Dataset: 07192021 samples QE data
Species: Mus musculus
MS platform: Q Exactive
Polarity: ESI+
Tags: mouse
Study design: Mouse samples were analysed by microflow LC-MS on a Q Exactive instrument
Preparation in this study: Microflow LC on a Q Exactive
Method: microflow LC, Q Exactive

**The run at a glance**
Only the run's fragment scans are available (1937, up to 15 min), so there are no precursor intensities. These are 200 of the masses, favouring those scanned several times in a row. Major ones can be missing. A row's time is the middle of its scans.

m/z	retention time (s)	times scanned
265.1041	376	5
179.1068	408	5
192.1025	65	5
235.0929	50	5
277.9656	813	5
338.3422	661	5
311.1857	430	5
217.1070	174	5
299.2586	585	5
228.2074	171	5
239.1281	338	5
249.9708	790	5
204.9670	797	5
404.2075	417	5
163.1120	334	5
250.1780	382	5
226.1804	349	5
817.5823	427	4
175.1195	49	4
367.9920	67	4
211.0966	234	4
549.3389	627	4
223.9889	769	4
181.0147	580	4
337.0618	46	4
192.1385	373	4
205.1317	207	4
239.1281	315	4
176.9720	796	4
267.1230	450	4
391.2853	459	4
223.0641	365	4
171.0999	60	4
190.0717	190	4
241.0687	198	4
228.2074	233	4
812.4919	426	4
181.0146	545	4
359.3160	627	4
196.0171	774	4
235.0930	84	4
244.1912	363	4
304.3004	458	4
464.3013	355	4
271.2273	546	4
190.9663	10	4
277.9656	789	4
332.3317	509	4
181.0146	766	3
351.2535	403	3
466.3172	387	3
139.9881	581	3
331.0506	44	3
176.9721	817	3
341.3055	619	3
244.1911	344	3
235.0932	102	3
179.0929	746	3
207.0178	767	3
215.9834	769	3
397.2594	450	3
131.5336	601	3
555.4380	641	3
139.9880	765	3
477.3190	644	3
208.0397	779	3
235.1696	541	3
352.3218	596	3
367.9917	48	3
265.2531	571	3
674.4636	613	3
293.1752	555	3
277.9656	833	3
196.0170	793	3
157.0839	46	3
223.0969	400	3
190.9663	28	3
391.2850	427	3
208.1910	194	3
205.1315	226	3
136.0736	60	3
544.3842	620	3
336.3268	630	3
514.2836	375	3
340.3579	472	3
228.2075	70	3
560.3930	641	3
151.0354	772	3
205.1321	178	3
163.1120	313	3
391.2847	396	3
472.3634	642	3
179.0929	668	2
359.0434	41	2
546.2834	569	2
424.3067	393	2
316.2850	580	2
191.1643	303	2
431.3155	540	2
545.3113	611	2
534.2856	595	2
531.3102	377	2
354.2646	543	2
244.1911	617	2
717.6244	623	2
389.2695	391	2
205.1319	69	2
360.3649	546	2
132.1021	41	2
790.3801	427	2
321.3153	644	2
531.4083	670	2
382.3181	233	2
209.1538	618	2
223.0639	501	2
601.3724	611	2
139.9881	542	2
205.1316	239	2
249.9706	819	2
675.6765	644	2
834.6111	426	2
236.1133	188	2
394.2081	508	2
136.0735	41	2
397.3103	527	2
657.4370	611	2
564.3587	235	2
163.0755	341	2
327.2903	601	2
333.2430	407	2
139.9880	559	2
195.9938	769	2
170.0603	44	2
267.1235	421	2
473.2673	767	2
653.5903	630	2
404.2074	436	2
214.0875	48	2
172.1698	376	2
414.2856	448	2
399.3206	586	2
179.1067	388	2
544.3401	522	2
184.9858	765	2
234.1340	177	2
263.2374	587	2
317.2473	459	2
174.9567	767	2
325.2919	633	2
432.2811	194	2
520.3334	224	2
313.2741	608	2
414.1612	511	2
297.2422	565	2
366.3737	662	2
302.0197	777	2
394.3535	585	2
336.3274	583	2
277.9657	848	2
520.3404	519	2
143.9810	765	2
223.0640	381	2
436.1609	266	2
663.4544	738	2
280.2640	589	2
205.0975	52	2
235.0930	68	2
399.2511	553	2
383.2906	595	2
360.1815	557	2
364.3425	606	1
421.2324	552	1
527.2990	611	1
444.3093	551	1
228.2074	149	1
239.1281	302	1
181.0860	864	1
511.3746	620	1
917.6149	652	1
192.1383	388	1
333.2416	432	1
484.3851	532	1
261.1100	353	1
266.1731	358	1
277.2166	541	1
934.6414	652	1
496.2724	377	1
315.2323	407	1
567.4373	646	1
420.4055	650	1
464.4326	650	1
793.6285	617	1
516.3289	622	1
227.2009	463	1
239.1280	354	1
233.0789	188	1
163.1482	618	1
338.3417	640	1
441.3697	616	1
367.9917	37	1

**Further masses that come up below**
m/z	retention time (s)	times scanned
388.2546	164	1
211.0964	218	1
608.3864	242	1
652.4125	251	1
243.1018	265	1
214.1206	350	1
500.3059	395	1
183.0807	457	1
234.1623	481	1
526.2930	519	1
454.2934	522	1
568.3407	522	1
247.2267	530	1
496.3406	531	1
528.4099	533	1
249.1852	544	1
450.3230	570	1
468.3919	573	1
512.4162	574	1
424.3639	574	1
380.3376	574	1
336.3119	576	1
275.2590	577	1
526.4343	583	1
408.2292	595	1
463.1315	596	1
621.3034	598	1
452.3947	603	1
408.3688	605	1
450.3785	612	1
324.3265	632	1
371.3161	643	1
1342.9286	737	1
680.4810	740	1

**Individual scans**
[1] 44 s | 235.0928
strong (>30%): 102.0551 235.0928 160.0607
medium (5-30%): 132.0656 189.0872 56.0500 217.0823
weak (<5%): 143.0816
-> [M+H]+ of C8H14N2O6, probably Ethylenediaminetriacetic acid, O=C(O)CNCCN(CC(=O)O)CC(=O)O. (p = 0.71).
Chance of each structure for C8H14N2O6 [M+H]+:
  Ethylenediaminetriacetic acid, O=C(O)CNCCN(CC(=O)O)CC(=O)O, p=71%
  other, p=29%
Peak formulas, by exact mass:
  235.0928: C8H15N2O6+ precursor
  217.0823: C8H13N2O5+ (loss of H2O)
  189.0872: C7H13N2O4+ (loss of CH2O2)
  160.0607: C6H10NO4+ (loss of C2H5NO2)
  132.0656: C5H10NO3+
  102.0551: C4H8NO2+
  56.0500: C3H6N+

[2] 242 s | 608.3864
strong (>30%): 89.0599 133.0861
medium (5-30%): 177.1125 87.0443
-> [M+NH4]+ of C26H54O14. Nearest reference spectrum HO-PEG13-OH, OCCOCCOCCOCCOCCOCCOCCOCCOCCOCCOCCOCCOCCO; the fit is partial, so an isomer is as likely.
Peak formulas, by exact mass:
  177.1125: C8H17O4+
  133.0861: C6H13O3+
  89.0599: C4H9O2+
  87.0443: C4H7O2+

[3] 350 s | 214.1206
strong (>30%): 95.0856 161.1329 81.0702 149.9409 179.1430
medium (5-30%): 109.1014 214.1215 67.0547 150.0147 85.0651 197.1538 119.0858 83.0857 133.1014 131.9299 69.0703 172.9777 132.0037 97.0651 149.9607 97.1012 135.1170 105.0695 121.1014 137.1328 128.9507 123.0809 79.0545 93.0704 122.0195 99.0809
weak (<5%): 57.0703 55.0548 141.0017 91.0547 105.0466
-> [M+Na]+ of C12H17NO, probably DEET, CCN(CC)C(=O)c1cccc(C)c1. Another ion of the same compound would help confirm this. (p = 0.85).
Peak formulas, by exact mass:
  214.1215: C12H17NNaO+ precursor
  161.1329: C12H17+ (loss of NNaO)
  137.1328: C10H17+ (loss of C2NNaO)
  135.1170: C10H15+ (loss of C2H2NNaO)
  133.1014: C10H13+ (loss of C2H4NNaO)
  123.0809: C8H11O+ (loss of C4H6NNa)
  121.1014: C9H13+ (loss of C3H4NNaO)
  119.0858: C9H11+ (loss of C3H6NNaO)
  109.1014: C8H13+
  105.0695: C8H9+
  99.0809: C6H11O+
  97.1012: C7H13+
  97.0651: C6H9O+
  95.0856: C7H11+
  93.0704: C7H9+
  91.0547: C7H7+
  85.0651: C5H9O+
  83.0857: C6H11+
  81.0702: C6H9+
  79.0545: C6H7+
  69.0703: C5H9+
  67.0547: C5H7+
  57.0703: C4H9+
  55.0548: C4H7+

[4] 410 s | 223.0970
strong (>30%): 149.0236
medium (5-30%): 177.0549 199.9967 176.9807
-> Diethyl phthalate, CCOC(=O)c1ccccc1C(=O)OCC; C12H14O4, [M+H]+. No standard was run. (p = 0.97).
Chance of each structure for C12H14O4 [M+H]+:
  Diethyl phthalate, CCOC(=O)c1ccccc1C(=O)OCC, p=97%
  other, p=3%
Peak formulas, by exact mass:
  177.0549: C10H9O3+ (loss of C2H6O)
  149.0236: C8H5O3+ (loss of C4H10O)

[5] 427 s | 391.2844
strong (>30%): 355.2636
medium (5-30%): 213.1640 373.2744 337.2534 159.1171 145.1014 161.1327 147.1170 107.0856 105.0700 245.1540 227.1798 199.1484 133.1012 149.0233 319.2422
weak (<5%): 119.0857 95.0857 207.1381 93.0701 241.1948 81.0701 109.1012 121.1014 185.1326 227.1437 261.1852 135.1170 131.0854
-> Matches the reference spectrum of cholic acid. Formula C24H40O5, ion [M+H-H2O]+, structure CC(CCC(=O)O)C1CCC2C3C(O)CC4CC(O)CCC4(C)C3CC(O)C12C. A positional isomer or stereoisomer could give the same spectrum.
Peak formulas, by exact mass:
  373.2744: C24H37O3+ (loss of H2O)
  355.2636: C24H35O2+ (loss of 2 H2O)
  337.2534: C24H33O+ (loss of 3 H2O)
  319.2422: C24H31+
  245.1540: C16H21O2+
  241.1948: C18H25+
  227.1798: C17H23+
  213.1640: C16H21+
  207.1381: C13H19O2+
  199.1484: C15H19+
  185.1326: C14H17+
  161.1327: C12H17+
  159.1171: C12H15+
  149.0233: C8H5O3+
  147.1170: C11H15+
  145.1014: C11H13+
  135.1170: C10H15+
  133.1012: C10H13+
  131.0854: C10H11+
  121.1014: C9H13+
  119.0857: C9H11+
  109.1012: C8H13+
  107.0856: C8H11+
  105.0700: C8H9+
  95.0857: C7H11+
  93.0701: C7H9+
  81.0701: C6H9+

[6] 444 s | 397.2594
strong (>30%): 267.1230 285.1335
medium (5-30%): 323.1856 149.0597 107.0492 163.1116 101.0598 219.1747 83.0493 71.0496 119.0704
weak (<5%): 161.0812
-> [M+H]+ of C22H36O6, probably CC(C)(C)c1cc(CCC(=O)OCC(CO)(CO)CO)cc(C(C)(C)C)c1O. (p = 0.71).
Chance of each structure for C22H36O6 [M+H]+:
  CC(C)(C)c1cc(CCC(=O)OCC(CO)(CO)CO)cc(C(C)(C)C)c1O, p=71%
  CC(C)(C)c1cc(CCC(=O)C(O)C(CO)(CO)CO)cc(C(C)(C)C)c1O, p=3%
  other, p=26%
Peak formulas, by exact mass:
  323.1856: C18H27O5+ (loss of C4H10O)
  285.1335: C14H21O6+
  267.1230: C14H19O5+
  219.1747: C15H23O+
  163.1116: C11H15O+
  149.0597: C9H9O2+
  119.0704: C5H11O3+
  107.0492: C7H7O+ hydroxybenzyl
  101.0598: C5H9O2+
  83.0493: C5H7O+
  71.0496: C4H7O+

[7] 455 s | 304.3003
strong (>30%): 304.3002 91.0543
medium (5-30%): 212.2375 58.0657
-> [M]+ of C21H38N: Benzododecinium, CCCCCCCCCCCC[N+](C)(C)Cc1ccccc1, or an isomer much like it. (p = 0.97).
Peak formulas, by exact mass:
  304.3002: C21H38N+ precursor
  212.2375: C14H30N+ (loss of C7H8)
  91.0543: C7H7+
  58.0657: C3H8N+

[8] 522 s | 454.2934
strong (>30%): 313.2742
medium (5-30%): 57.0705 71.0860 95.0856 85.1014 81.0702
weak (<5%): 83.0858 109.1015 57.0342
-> lysophosphatidylethanolamine; LPE 16:0; C21H44NO7P; [M+H]+.
Peak formulas, by exact mass:
  313.2742: C19H37O3+
  95.0856: C7H11+
  85.1014: C6H13+
  83.0858: C6H11+
  81.0702: C6H9+
  71.0860: C5H11+
  57.0705: C4H9+

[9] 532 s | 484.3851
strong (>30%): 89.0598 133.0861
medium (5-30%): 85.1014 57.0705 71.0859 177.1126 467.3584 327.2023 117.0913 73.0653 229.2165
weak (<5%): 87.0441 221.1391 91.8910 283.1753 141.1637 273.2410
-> Tentatively CCCCCCCCCCOCCOCCOCCOCCOCCOCCOCCO or a related isomer (C24H50O8, [M+NH4]+). (p = 0.67).
Peak formulas, by exact mass:
  467.3584: C24H51O8+ (loss of NH3)
  327.2023: C14H31O8+
  229.2165: C14H29O2+
  177.1126: C8H17O4+
  133.0861: C6H13O3+
  117.0913: C6H13O2+
  89.0598: C4H9O2+
  87.0441: C4H7O2+
  85.1014: C6H13+
  73.0653: C4H9O+
  71.0859: C5H11+
  57.0705: C4H9+

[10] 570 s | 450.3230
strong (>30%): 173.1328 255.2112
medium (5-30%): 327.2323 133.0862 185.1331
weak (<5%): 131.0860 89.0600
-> [M+NH4]+ of C26H40O5, probably CC(C)c1ccc2c(c1)CCC1C(C)(C(=O)OCCOCCOCCO)CCCC21C. (p = 0.75). Likely class: Prenol lipids.
Chance of each structure for C26H40O5 [M+NH4]+:
  CC(C)c1ccc2c(c1)CCC1C(C)(C(=O)OCCOCCOCCO)CCCC21C, p=75%
  other, p=25%
Peak formulas, by exact mass:
  255.2112: C19H27+
  185.1331: C14H17+
  173.1328: C13H17+

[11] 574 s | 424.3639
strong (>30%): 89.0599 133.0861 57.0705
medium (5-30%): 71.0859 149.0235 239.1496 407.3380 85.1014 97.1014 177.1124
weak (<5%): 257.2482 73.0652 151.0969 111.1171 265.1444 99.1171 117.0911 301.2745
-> Tentatively Laureth-5, CCCCCCCCCCCCOCCOCCOCCOCCOCCO or a related isomer (C22H46O6, [M+NH4]+). (p = 0.69).
Peak formulas, by exact mass:
  407.3380: C22H47O6+ (loss of NH3)
  239.1496: C10H23O6+
  151.0969: C6H15O4+
  97.1014: C7H13+
  85.1014: C6H13+
  73.0652: C4H9O+
  71.0859: C5H11+
  57.0705: C4H9+

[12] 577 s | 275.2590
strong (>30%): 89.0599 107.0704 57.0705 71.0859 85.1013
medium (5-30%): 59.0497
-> Likely 2-(2-dodecoxyethoxy)ethanol, CCCCCCCCCCCCOCCOCCO or a close isomer (C16H34O3, [M+H]+). (p = 0.77).
Peak formulas, by exact mass:
  107.0704: C4H11O3+
  85.1013: C6H13+
  71.0859: C5H11+
  59.0497: C3H7O+
  57.0705: C4H9+

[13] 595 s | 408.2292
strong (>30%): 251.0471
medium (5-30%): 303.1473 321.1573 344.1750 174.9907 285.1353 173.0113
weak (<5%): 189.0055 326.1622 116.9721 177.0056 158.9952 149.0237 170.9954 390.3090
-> Tentatively Isodecyl diphenyl phosphate, CC(C)CCCCCCCOP(=O)(Oc1ccccc1)Oc1ccccc1 or a related isomer (C22H31O4P, [M+NH4]+). (p = 0.53).
Chance of each structure for C22H31O4P [M+NH4]+:
  Isodecyl diphenyl phosphate, CC(C)CCCCCCCOP(=O)(Oc1ccccc1)Oc1ccccc1, p=33%
  other, p=67%
Peak formulas, by exact mass:
  251.0471: C12H12O4P+

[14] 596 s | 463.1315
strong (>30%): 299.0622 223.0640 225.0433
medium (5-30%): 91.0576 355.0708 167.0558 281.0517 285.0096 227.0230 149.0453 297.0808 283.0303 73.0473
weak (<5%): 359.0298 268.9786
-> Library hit: CC1CN(c2ccc(OC(F)(F)F)cc2)CC(C)N1S(=O)(=O)c1cccc2c1CC(C(=O)O)C2; C23H25F3N2O5S; [M+H-2H2O]+. Regioisomers cannot be ruled out by MS2.
Peak formulas, by exact mass:
  359.0298: C17H9F2N2O3S+
  355.0708: C19H13F2N2OS+
  299.0622: C16H9F2N2O2+
  281.0517: C16H7F2N2O+
  91.0576: C4H11S+

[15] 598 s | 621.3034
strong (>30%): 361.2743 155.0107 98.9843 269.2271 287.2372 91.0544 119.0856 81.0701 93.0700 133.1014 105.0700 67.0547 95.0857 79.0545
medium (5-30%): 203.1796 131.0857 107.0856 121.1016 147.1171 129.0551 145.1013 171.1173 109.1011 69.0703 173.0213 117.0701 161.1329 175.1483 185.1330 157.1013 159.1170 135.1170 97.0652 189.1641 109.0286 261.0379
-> A weak lead: LPI 20:4, C29H49O12P, [M+H]+. (p = 0.64).
Peak formulas, by exact mass:
  361.2743: C23H37O3+
  287.2372: C20H31O+
  269.2271: C20H29+
  261.0379: C6H14O9P+
  203.1796: C15H23+
  189.1641: C14H21+
  185.1330: C14H17+
  175.1483: C13H19+
  173.0213: C3H10O6P+
  171.1173: C13H15+
  161.1329: C12H17+
  159.1170: C12H15+
  157.1013: C12H13+
  155.0107: C3H8O5P+
  147.1171: C11H15+
  145.1013: C11H13+
  135.1170: C10H15+
  133.1014: C10H13+
  131.0857: C10H11+
  129.0551: C6H9O3+
  121.1016: C9H13+
  119.0856: C9H11+
  117.0701: C9H9+
  109.1011: C8H13+
  109.0286: C6H5O2+
  107.0856: C8H11+
  105.0700: C8H9+
  98.9843: H4O4P+
  97.0652: C6H9O+
  95.0857: C7H11+
  93.0700: C7H9+
  91.0544: C7H7+
  81.0701: C6H9+
  79.0545: C6H7+
  69.0703: C5H9+
  67.0547: C5H7+

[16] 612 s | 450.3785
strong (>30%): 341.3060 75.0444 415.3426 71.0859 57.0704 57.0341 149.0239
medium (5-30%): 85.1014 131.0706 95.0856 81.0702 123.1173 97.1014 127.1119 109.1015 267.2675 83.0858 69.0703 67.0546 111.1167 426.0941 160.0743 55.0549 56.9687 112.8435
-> Tentatively 3-(2,3-Dihydroxypropoxy)-2-hydroxypropyl stearate, CCCCCCCCCCCCCCCCCC(=O)OCC(O)COCC(O)CO or a related isomer (C24H48O6, [M+NH4]+). (p = 0.54).
Peak formulas, by exact mass:
  415.3426: C24H47O5+ (loss of H2O + NH3)
  341.3060: C21H41O3+
  131.0706: C6H11O3+
  127.1119: C8H15O+
  123.1173: C9H15+
  111.1167: C8H15+
  109.1015: C8H13+
  97.1014: C7H13+
  95.0856: C7H11+
  85.1014: C6H13+
  83.0858: C6H11+
  81.0702: C6H9+
  75.0444: C3H7O2+
  71.0859: C5H11+
  69.0703: C5H9+
  67.0546: C5H7+
  57.0704: C4H9+
  57.0341: C3H5O+
  55.0549: C4H7+

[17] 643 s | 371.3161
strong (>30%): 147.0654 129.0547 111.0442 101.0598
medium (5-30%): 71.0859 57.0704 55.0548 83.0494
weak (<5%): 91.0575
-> [M+H]+ of Di(2-ethylhexyl) adipate (C22H42O4); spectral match. CCCCC(CC)COC(=O)CCCCC(=O)OCC(CC)CCCC A positional isomer or stereoisomer could give the same spectrum.
Peak formulas, by exact mass:
  147.0654: C6H11O4+
  129.0547: C6H9O3+
  111.0442: C6H7O2+
  101.0598: C5H9O2+
  83.0494: C5H7O+
  71.0859: C5H11+
  57.0704: C4H9+
  55.0548: C4H7+

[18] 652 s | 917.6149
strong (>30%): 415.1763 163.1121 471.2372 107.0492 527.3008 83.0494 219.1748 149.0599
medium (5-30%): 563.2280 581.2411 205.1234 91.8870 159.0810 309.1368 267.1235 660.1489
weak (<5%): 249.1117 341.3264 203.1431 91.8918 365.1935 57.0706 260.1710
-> [M+H]+ of C56H84O10, probably CC(C)(C)c1cc(CCC(=O)OCC(CO)(COC(=O)CCc2cc(C(C)(C)C)c(O)c(C(C)(C)C)c2)COC(=O)CCc2cc(C(C)(C)C)c(O)c(C(C)(C)C)c2)cc(C(C)(C)C)c1O. (p = 0.74).
Chance of each structure for C56H84O10 [M+H]+:
  CC(C)(C)c1cc(CCC(=O)OCC(CO)(COC(=O)CCc2cc(C(C)(C)C)c(O)c(C(C)(C)C)c2)COC(=O)CCc2cc(C(C)(C)C)c(O)c(C(C)(C)C)c2)cc(C(C)(C)C)c1O, p=74%
  other, p=26%
Peak formulas, by exact mass:
  563.2280: C32H35O9+
  527.3008: C31H43O7+
  471.2372: C27H35O7+
  415.1763: C23H27O7+
  267.1235: C14H19O5+
  249.1117: C14H17O4+
  219.1748: C15H23O+
  205.1234: C13H17O2+
  203.1431: C14H19O+
  163.1121: C11H15O+
  159.0810: C11H11O+
  149.0599: C9H9O2+
  107.0492: C7H7O+ hydroxybenzyl
  83.0494: C5H7O+
  57.0706: C4H9+

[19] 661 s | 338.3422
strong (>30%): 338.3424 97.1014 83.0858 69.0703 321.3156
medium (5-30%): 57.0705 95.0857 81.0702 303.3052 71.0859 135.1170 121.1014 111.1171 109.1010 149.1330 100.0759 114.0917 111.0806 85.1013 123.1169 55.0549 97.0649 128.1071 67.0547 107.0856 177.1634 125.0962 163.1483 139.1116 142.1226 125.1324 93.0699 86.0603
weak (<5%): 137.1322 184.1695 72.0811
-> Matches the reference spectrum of FA 22:1 amide: C22H43NO, ion [M+H]+. The chain is known only by its carbons and double bonds.
Peak formulas, by exact mass:
  338.3424: C22H44NO+ precursor
  321.3156: C22H41O+ (loss of NH3)
  303.3052: C22H39+ (loss of H2O + NH3)
  184.1695: C11H22NO+
  177.1634: C13H21+
  163.1483: C12H19+
  149.1330: C11H17+
  142.1226: C8H16NO+
  139.1116: C9H15O+
  137.1322: C10H17+
  135.1170: C10H15+
  128.1071: C7H14NO+
  125.1324: C9H17+
  125.0962: C8H13O+
  123.1169: C9H15+
  121.1014: C9H13+
  114.0917: C6H12NO+
  111.1171: C8H15+
  111.0806: C7H11O+
  109.1010: C8H13+
  107.0856: C8H11+
  100.0759: C5H10NO+
  97.1014: C7H13+
  97.0649: C6H9O+
  95.0857: C7H11+
  93.0699: C7H9+
  86.0603: C4H8NO+
  85.1013: C6H13+
  83.0858: C6H11+
  81.0702: C6H9+
  71.0859: C5H11+
  69.0703: C5H9+
  67.0547: C5H7+
  57.0705: C4H9+
  55.0549: C4H7+

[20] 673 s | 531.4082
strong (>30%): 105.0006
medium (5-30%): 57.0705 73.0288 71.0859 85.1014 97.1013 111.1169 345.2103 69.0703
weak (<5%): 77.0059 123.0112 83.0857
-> C30H58O5S, [M+H]+: CCCCCCCCCCCCOC(=O)CCSCCC(=O)OCCCCCCC(O)CCCCC or an isomer (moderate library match). Branching and double-bond position are not determined by this spectrum.
Peak formulas, by exact mass:
  345.2103: C18H33O4S+
  123.0112: C3H7O3S+
  111.1169: C8H15+
  105.0006: C3H5O2S+
  97.1013: C7H13+
  85.1014: C6H13+
  83.0857: C6H11+
  77.0059: C2H5OS+
  73.0288: C3H5O2+
  71.0859: C5H11+

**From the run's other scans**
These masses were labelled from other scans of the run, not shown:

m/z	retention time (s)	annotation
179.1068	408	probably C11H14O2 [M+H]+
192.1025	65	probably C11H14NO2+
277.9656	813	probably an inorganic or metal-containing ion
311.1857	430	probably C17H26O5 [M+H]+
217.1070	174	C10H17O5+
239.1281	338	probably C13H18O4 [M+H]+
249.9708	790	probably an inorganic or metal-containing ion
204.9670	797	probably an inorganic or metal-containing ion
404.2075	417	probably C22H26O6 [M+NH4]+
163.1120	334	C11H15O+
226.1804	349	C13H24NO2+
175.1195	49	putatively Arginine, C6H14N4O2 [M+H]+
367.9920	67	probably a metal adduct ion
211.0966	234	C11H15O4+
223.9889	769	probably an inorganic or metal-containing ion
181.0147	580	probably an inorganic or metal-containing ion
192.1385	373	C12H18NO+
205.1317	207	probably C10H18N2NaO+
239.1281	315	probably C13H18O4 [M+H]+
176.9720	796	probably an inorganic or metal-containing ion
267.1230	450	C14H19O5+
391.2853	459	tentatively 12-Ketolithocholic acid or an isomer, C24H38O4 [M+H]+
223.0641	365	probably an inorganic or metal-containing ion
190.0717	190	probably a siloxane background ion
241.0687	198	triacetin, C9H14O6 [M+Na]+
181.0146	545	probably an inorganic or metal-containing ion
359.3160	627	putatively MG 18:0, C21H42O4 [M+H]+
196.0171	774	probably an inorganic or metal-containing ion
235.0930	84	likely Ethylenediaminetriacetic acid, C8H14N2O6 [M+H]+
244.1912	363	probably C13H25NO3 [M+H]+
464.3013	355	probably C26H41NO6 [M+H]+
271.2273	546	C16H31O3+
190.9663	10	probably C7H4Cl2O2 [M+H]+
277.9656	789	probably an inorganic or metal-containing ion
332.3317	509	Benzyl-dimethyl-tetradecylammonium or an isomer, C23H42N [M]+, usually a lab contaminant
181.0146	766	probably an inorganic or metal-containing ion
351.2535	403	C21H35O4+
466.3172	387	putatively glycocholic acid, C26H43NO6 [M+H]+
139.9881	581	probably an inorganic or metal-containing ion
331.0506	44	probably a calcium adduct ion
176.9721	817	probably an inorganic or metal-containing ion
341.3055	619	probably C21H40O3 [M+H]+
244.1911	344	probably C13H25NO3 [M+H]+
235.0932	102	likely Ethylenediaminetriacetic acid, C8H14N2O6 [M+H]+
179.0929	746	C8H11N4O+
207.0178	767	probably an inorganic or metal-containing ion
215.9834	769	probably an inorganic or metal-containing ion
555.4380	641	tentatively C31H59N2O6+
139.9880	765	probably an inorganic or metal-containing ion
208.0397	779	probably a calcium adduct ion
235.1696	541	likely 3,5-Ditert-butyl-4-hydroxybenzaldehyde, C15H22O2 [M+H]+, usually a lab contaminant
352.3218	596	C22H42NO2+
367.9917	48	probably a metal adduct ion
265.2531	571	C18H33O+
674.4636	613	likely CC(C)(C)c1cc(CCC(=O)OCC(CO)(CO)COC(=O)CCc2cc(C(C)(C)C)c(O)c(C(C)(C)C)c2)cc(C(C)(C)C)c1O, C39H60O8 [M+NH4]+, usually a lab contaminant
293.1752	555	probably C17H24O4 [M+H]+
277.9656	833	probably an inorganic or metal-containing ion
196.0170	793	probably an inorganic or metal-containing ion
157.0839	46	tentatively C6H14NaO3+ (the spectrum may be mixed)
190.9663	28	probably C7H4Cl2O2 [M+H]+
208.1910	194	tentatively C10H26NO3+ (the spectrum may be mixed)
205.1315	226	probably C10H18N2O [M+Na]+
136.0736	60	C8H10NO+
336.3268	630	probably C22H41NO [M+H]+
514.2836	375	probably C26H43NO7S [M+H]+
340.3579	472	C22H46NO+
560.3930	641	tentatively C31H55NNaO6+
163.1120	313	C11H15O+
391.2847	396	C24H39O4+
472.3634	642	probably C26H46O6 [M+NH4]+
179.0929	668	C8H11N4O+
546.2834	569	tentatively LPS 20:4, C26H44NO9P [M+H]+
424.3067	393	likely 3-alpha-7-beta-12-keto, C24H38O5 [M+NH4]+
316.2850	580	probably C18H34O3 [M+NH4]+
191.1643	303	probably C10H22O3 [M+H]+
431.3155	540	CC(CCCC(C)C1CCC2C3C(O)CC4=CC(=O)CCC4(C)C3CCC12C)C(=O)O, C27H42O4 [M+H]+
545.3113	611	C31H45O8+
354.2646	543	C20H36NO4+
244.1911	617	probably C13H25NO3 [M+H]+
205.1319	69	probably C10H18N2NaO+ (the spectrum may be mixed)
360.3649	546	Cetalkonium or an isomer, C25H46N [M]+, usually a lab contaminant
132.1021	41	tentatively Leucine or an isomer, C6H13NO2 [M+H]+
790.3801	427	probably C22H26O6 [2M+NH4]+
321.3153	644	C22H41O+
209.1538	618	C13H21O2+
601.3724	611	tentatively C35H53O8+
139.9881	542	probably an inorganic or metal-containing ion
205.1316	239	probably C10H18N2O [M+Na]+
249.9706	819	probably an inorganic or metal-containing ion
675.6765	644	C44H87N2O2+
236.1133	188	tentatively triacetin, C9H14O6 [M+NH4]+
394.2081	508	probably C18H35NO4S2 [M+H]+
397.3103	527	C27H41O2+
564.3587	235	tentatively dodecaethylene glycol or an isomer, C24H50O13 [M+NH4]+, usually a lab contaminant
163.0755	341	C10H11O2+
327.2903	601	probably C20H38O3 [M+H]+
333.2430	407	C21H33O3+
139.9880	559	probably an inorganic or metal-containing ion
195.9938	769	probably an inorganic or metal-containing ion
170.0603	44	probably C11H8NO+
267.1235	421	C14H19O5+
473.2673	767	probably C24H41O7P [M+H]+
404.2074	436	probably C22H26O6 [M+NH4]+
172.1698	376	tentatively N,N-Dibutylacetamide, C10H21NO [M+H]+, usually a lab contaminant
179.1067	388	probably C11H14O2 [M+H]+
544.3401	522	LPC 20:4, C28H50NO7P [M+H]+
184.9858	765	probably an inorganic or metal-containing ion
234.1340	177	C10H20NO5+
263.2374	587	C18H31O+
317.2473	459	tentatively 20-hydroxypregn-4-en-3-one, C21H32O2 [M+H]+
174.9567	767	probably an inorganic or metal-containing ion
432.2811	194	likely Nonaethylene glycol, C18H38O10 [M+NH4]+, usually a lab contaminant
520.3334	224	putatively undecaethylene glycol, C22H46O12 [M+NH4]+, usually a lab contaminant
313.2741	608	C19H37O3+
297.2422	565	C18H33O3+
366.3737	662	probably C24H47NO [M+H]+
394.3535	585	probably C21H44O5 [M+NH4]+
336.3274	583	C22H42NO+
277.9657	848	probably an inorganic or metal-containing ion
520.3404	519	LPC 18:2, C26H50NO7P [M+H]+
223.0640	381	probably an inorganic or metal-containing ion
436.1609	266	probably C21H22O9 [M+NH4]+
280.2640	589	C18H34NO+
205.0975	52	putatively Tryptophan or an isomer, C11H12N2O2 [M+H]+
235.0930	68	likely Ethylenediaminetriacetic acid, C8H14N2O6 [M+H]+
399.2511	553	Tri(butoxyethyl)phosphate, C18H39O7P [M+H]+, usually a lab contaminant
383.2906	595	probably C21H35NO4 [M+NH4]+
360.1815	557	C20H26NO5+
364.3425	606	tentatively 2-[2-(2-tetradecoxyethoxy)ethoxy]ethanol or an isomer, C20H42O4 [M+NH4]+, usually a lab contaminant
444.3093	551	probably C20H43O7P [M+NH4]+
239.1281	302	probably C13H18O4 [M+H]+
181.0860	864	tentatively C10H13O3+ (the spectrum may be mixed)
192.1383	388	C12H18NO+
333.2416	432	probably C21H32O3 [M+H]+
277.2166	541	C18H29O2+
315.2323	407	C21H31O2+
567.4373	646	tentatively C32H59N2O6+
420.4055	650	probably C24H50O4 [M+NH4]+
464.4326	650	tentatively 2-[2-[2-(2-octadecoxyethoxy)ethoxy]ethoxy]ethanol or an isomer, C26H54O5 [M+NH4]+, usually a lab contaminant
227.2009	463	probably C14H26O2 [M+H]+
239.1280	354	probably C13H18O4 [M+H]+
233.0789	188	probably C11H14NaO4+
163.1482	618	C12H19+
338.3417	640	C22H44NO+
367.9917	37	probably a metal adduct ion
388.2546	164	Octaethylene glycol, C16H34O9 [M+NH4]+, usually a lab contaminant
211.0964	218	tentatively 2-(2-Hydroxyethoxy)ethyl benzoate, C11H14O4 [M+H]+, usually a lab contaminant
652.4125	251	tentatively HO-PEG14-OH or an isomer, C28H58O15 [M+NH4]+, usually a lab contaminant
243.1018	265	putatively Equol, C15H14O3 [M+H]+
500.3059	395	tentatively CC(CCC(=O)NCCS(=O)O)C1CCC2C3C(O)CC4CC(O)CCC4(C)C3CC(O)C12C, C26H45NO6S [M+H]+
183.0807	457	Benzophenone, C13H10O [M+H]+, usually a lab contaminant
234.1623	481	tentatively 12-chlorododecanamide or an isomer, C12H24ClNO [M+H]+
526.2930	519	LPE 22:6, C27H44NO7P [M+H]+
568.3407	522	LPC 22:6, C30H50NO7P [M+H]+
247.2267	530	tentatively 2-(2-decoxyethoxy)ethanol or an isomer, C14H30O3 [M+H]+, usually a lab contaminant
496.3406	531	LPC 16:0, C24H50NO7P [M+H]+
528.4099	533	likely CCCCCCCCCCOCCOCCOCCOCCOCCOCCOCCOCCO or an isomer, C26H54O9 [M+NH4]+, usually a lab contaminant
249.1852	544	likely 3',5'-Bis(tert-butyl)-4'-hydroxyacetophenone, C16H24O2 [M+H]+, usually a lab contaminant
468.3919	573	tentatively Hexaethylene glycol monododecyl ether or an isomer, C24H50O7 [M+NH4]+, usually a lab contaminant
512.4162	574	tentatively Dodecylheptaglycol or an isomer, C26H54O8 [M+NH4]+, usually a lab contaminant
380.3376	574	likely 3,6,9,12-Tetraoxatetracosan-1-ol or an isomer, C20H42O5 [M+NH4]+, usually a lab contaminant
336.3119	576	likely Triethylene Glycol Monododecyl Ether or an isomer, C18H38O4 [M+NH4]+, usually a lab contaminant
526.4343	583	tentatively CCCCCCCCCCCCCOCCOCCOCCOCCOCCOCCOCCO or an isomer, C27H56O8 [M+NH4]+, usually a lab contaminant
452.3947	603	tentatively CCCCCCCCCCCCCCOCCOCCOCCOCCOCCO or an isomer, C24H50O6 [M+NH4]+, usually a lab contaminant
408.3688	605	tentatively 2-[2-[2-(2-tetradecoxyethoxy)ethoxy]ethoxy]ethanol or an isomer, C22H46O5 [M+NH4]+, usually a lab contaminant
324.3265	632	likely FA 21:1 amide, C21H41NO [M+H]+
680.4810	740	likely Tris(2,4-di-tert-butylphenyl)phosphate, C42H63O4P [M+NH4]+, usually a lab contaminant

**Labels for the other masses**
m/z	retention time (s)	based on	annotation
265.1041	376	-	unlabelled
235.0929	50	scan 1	likely Ethylenediaminetriacetic acid, C8H14N2O6 [M+H]+
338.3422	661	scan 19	putatively FA 22:1 amide, C22H43NO [M+H]+, usually a lab contaminant
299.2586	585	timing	probably [M+H]+ of the molecule that gives 316.2850 (C18H34O3)
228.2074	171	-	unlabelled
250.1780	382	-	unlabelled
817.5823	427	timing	probably [2M+H]+ of the molecule that gives 391.2850 (putatively cholic acid)
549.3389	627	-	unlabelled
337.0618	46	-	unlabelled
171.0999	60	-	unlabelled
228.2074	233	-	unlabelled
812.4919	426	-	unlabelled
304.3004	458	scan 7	Benzododecinium or an isomer, C21H38N [M]+, usually a lab contaminant
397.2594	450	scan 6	likely CC(C)(C)c1cc(CCC(=O)OCC(CO)(CO)CO)cc(C(C)(C)C)c1O, C22H36O6 [M+H]+, usually a lab contaminant
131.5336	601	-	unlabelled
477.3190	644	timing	probably [M+Na]+ of the molecule that gives 472.3634 (C26H46O6)
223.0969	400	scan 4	Diethyl phthalate, C12H14O4 [M+H]+, usually a lab contaminant
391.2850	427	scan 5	putatively cholic acid, C24H40O5 [M+H-H2O]+
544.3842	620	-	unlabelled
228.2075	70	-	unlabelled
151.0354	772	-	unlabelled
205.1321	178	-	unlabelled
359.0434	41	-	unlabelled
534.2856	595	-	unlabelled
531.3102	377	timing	probably [M+NH4]+ of the molecule that gives 514.2836 (C26H43NO7S)
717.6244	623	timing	probably [2M+H]+ of the molecule that gives 359.3160 (putatively MG 18:0)
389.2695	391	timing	probably [M+H-H2O]+ of the molecule that gives 424.3067 (likely 3-alpha-7-beta-12-keto)
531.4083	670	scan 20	tentatively CCCCCCCCCCCCOC(=O)CCSCCC(=O)OCCCCCCC(O)CCCCC or an isomer, C30H58O5S [M+H]+, usually a lab contaminant
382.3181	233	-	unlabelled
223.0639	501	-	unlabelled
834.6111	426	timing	probably [2M+NH4]+ of the molecule that gives 391.2850 (putatively cholic acid)
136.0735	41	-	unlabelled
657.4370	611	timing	probably [M+H]+ of the molecule that gives 674.4636 (C39H60O8), usually a lab contaminant
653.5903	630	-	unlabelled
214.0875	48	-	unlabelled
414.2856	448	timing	probably [M+NH4]+ of the molecule that gives 397.2594 (C22H36O6), usually a lab contaminant
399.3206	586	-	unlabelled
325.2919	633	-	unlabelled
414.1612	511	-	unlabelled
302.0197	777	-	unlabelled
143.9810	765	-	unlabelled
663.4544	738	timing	probably [M+H]+ of the molecule that gives 680.4810 (likely Tris(2,4-di-tert-butylphenyl)phosphate), usually a lab contaminant
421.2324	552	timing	probably [M+Na]+ of the molecule that gives 399.2511 (Tri(butoxyethyl)phosphate), usually a lab contaminant
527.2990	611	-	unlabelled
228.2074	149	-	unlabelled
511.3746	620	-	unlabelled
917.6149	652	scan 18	likely CC(C)(C)c1cc(CCC(=O)OCC(CO)(COC(=O)CCc2cc(C(C)(C)C)c(O)c(C(C)(C)C)c2)COC(=O)CCc2cc(C(C)(C)C)c(O)c(C(C)(C)C)c2)cc(C(C)(C)C)c1O, C56H84O10 [M+H]+, usually a lab contaminant
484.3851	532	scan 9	tentatively CCCCCCCCCCOCCOCCOCCOCCOCCOCCOCCO or an isomer, C24H50O8 [M+NH4]+, usually a lab contaminant
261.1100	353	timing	probably [M+Na]+ of the molecule that gives 239.1280 (C13H18O4)
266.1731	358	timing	probably [M+Na]+ of the molecule that gives 244.1912 (C13H25NO3)
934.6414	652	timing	probably [M+NH4]+ of the molecule that gives 917.6149 (C56H84O10), usually a lab contaminant
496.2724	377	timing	probably [M+H-H2O]+ of the molecule that gives 514.2836 (C26H43NO7S)
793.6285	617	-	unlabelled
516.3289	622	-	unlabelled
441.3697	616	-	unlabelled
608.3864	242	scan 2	tentatively HO-PEG13-OH or an isomer, C26H54O14 [M+NH4]+, usually a lab contaminant
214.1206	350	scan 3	likely DEET, C12H17NO [M+Na]+
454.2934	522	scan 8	LPE 16:0, C21H44NO7P [M+H]+
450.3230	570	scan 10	likely CC(C)c1ccc2c(c1)CCC1C(C)(C(=O)OCCOCCOCCO)CCCC21C, C26H40O5 [M+NH4]+, usually a lab contaminant
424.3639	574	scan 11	tentatively Laureth-5 or an isomer, C22H46O6 [M+NH4]+, usually a lab contaminant
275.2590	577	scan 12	likely 2-(2-dodecoxyethoxy)ethanol or an isomer, C16H34O3 [M+H]+, usually a lab contaminant
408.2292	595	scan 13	tentatively Isodecyl diphenyl phosphate or an isomer, C22H31O4P [M+NH4]+, usually a lab contaminant
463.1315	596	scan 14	putatively CC1CN(c2ccc(OC(F)(F)F)cc2)CC(C)N1S(=O)(=O)c1cccc2c1CC(C(=O)O)C2, C23H25F3N2O5S [M+H-2H2O]+
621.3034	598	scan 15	tentatively LPI 20:4, C29H49O12P [M+H]+
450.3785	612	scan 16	tentatively 3-(2,3-Dihydroxypropoxy)-2-hydroxypropyl stearate or an isomer, C24H48O6 [M+NH4]+, usually a lab contaminant
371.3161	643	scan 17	putatively Di(2-ethylhexyl) adipate, C22H42O4 [M+H]+, usually a lab contaminant
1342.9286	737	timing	probably [2M+NH4]+ of the molecule that gives 680.4810 (likely Tris(2,4-di-tert-butylphenyl)phosphate), usually a lab contaminant

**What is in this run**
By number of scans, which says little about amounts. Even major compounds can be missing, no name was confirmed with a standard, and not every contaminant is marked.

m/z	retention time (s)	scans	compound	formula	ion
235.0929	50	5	likely Ethylenediaminetriacetic acid	C8H14N2O6	[M+H]+
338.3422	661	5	putatively FA 22:1 amide, usually a lab contaminant	C22H43NO	[M+H]+
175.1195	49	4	putatively Arginine	C6H14N4O2	[M+H]+
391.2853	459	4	tentatively 12-Ketolithocholic acid or an isomer	C24H38O4	[M+H]+
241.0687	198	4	triacetin	C9H14O6	[M+Na]+
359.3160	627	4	putatively MG 18:0	C21H42O4	[M+H]+
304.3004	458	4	Benzododecinium or an isomer, usually a lab contaminant	C21H38N	[M]+
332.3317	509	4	Benzyl-dimethyl-tetradecylammonium or an isomer, usually a lab contaminant	C23H42N	[M]+
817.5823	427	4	putatively cholic acid	C24H40O5	probably [2M+H]+
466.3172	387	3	putatively glycocholic acid	C26H43NO6	[M+H]+
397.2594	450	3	likely CC(C)(C)c1cc(CCC(=O)OCC(CO)(CO)CO)cc(C(C)(C)C)c1O, usually a lab contaminant	C22H36O6	[M+H]+
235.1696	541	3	likely 3,5-Ditert-butyl-4-hydroxybenzaldehyde, usually a lab contaminant	C15H22O2	[M+H]+
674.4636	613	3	likely CC(C)(C)c1cc(CCC(=O)OCC(CO)(CO)COC(=O)CCc2cc(C(C)(C)C)c(O)c(C(C)(C)C)c2)cc(C(C)(C)C)c1O, usually a lab contaminant	C39H60O8	[M+NH4]+
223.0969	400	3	Diethyl phthalate, usually a lab contaminant	C12H14O4	[M+H]+
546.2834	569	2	tentatively LPS 20:4	C26H44NO9P	[M+H]+
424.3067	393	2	likely 3-alpha-7-beta-12-keto	C24H38O5	[M+NH4]+
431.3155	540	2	CC(CCCC(C)C1CCC2C3C(O)CC4=CC(=O)CCC4(C)C3CCC12C)C(=O)O	C27H42O4	[M+H]+
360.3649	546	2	Cetalkonium or an isomer, usually a lab contaminant	C25H46N	[M]+
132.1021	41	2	tentatively Leucine or an isomer	C6H13NO2	[M+H]+
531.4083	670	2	tentatively CCCCCCCCCCCCOC(=O)CCSCCC(=O)OCCCCCCC(O)CCCCC or an isomer, usually a lab contaminant	C30H58O5S	[M+H]+
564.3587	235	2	tentatively dodecaethylene glycol or an isomer, usually a lab contaminant	C24H50O13	[M+NH4]+
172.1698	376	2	tentatively N,N-Dibutylacetamide, usually a lab contaminant	C10H21NO	[M+H]+
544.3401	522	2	LPC 20:4	C28H50NO7P	[M+H]+
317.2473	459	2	tentatively 20-hydroxypregn-4-en-3-one	C21H32O2	[M+H]+
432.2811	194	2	likely Nonaethylene glycol, usually a lab contaminant	C18H38O10	[M+NH4]+
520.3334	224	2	putatively undecaethylene glycol, usually a lab contaminant	C22H46O12	[M+NH4]+
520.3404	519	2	LPC 18:2	C26H50NO7P	[M+H]+
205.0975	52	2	putatively Tryptophan or an isomer	C11H12N2O2	[M+H]+
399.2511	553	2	Tri(butoxyethyl)phosphate, usually a lab contaminant	C18H39O7P	[M+H]+
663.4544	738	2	likely Tris(2,4-di-tert-butylphenyl)phosphate, usually a lab contaminant	C42H63O4P	probably [M+H]+
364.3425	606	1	tentatively 2-[2-(2-tetradecoxyethoxy)ethoxy]ethanol or an isomer, usually a lab contaminant	C20H42O4	[M+NH4]+
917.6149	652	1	likely CC(C)(C)c1cc(CCC(=O)OCC(CO)(COC(=O)CCc2cc(C(C)(C)C)c(O)c(C(C)(C)C)c2)COC(=O)CCc2cc(C(C)(C)C)c(O)c(C(C)(C)C)c2)cc(C(C)(C)C)c1O, usually a lab contaminant	C56H84O10	[M+H]+
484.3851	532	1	tentatively CCCCCCCCCCOCCOCCOCCOCCOCCOCCOCCO or an isomer, usually a lab contaminant	C24H50O8	[M+NH4]+
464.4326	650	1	tentatively 2-[2-[2-(2-octadecoxyethoxy)ethoxy]ethoxy]ethanol or an isomer, usually a lab contaminant	C26H54O5	[M+NH4]+
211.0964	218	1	tentatively 2-(2-Hydroxyethoxy)ethyl benzoate, usually a lab contaminant	C11H14O4	[M+H]+
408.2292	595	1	tentatively Isodecyl diphenyl phosphate or an isomer, usually a lab contaminant	C22H31O4P	[M+NH4]+
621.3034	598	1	tentatively LPI 20:4	C29H49O12P	[M+H]+
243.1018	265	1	putatively Equol	C15H14O3	[M+H]+
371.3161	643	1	putatively Di(2-ethylhexyl) adipate, usually a lab contaminant	C22H42O4	[M+H]+
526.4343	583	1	tentatively CCCCCCCCCCCCCOCCOCCOCCOCCOCCOCCOCCO or an isomer, usually a lab contaminant	C27H56O8	[M+NH4]+
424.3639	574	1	tentatively Laureth-5 or an isomer, usually a lab contaminant	C22H46O6	[M+NH4]+
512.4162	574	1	tentatively Dodecylheptaglycol or an isomer, usually a lab contaminant	C26H54O8	[M+NH4]+
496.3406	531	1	LPC 16:0	C24H50NO7P	[M+H]+
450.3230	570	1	likely CC(C)c1ccc2c(c1)CCC1C(C)(C(=O)OCCOCCOCCO)CCCC21C, usually a lab contaminant	C26H40O5	[M+NH4]+
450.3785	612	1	tentatively 3-(2,3-Dihydroxypropoxy)-2-hydroxypropyl stearate or an isomer, usually a lab contaminant	C24H48O6	[M+NH4]+
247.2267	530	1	tentatively 2-(2-decoxyethoxy)ethanol or an isomer, usually a lab contaminant	C14H30O3	[M+H]+
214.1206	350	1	likely DEET	C12H17NO	[M+Na]+
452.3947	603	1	tentatively CCCCCCCCCCCCCCOCCOCCOCCOCCOCCO or an isomer, usually a lab contaminant	C24H50O6	[M+NH4]+
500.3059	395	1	tentatively CC(CCC(=O)NCCS(=O)O)C1CCC2C3C(O)CC4CC(O)CCC4(C)C3CC(O)C12C	C26H45NO6S	[M+H]+
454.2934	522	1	LPE 16:0	C21H44NO7P	[M+H]+
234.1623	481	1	tentatively 12-chlorododecanamide or an isomer	C12H24ClNO	[M+H]+
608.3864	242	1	tentatively HO-PEG13-OH or an isomer, usually a lab contaminant	C26H54O14	[M+NH4]+
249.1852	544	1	likely 3',5'-Bis(tert-butyl)-4'-hydroxyacetophenone, usually a lab contaminant	C16H24O2	[M+H]+
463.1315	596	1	putatively CC1CN(c2ccc(OC(F)(F)F)cc2)CC(C)N1S(=O)(=O)c1cccc2c1CC(C(=O)O)C2	C23H25F3N2O5S	[M+H-2H2O]+
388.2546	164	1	Octaethylene glycol, usually a lab contaminant	C16H34O9	[M+NH4]+
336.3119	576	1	likely Triethylene Glycol Monododecyl Ether or an isomer, usually a lab contaminant	C18H38O4	[M+NH4]+
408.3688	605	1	tentatively 2-[2-[2-(2-tetradecoxyethoxy)ethoxy]ethoxy]ethanol or an isomer, usually a lab contaminant	C22H46O5	[M+NH4]+
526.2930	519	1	LPE 22:6	C27H44NO7P	[M+H]+
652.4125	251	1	tentatively HO-PEG14-OH or an isomer, usually a lab contaminant	C28H58O15	[M+NH4]+
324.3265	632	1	likely FA 21:1 amide	C21H41NO	[M+H]+
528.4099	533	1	likely CCCCCCCCCCOCCOCCOCCOCCOCCOCCOCCOCCO or an isomer, usually a lab contaminant	C26H54O9	[M+NH4]+
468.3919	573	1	tentatively Hexaethylene glycol monododecyl ether or an isomer, usually a lab contaminant	C24H50O7	[M+NH4]+
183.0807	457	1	Benzophenone, usually a lab contaminant	C13H10O	[M+H]+
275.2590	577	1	likely 2-(2-dodecoxyethoxy)ethanol or an isomer, usually a lab contaminant	C16H34O3	[M+H]+
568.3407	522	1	LPC 22:6	C30H50NO7P	[M+H]+
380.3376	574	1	likely 3,6,9,12-Tetraoxatetracosan-1-ol or an isomer, usually a lab contaminant	C20H42O5	[M+NH4]+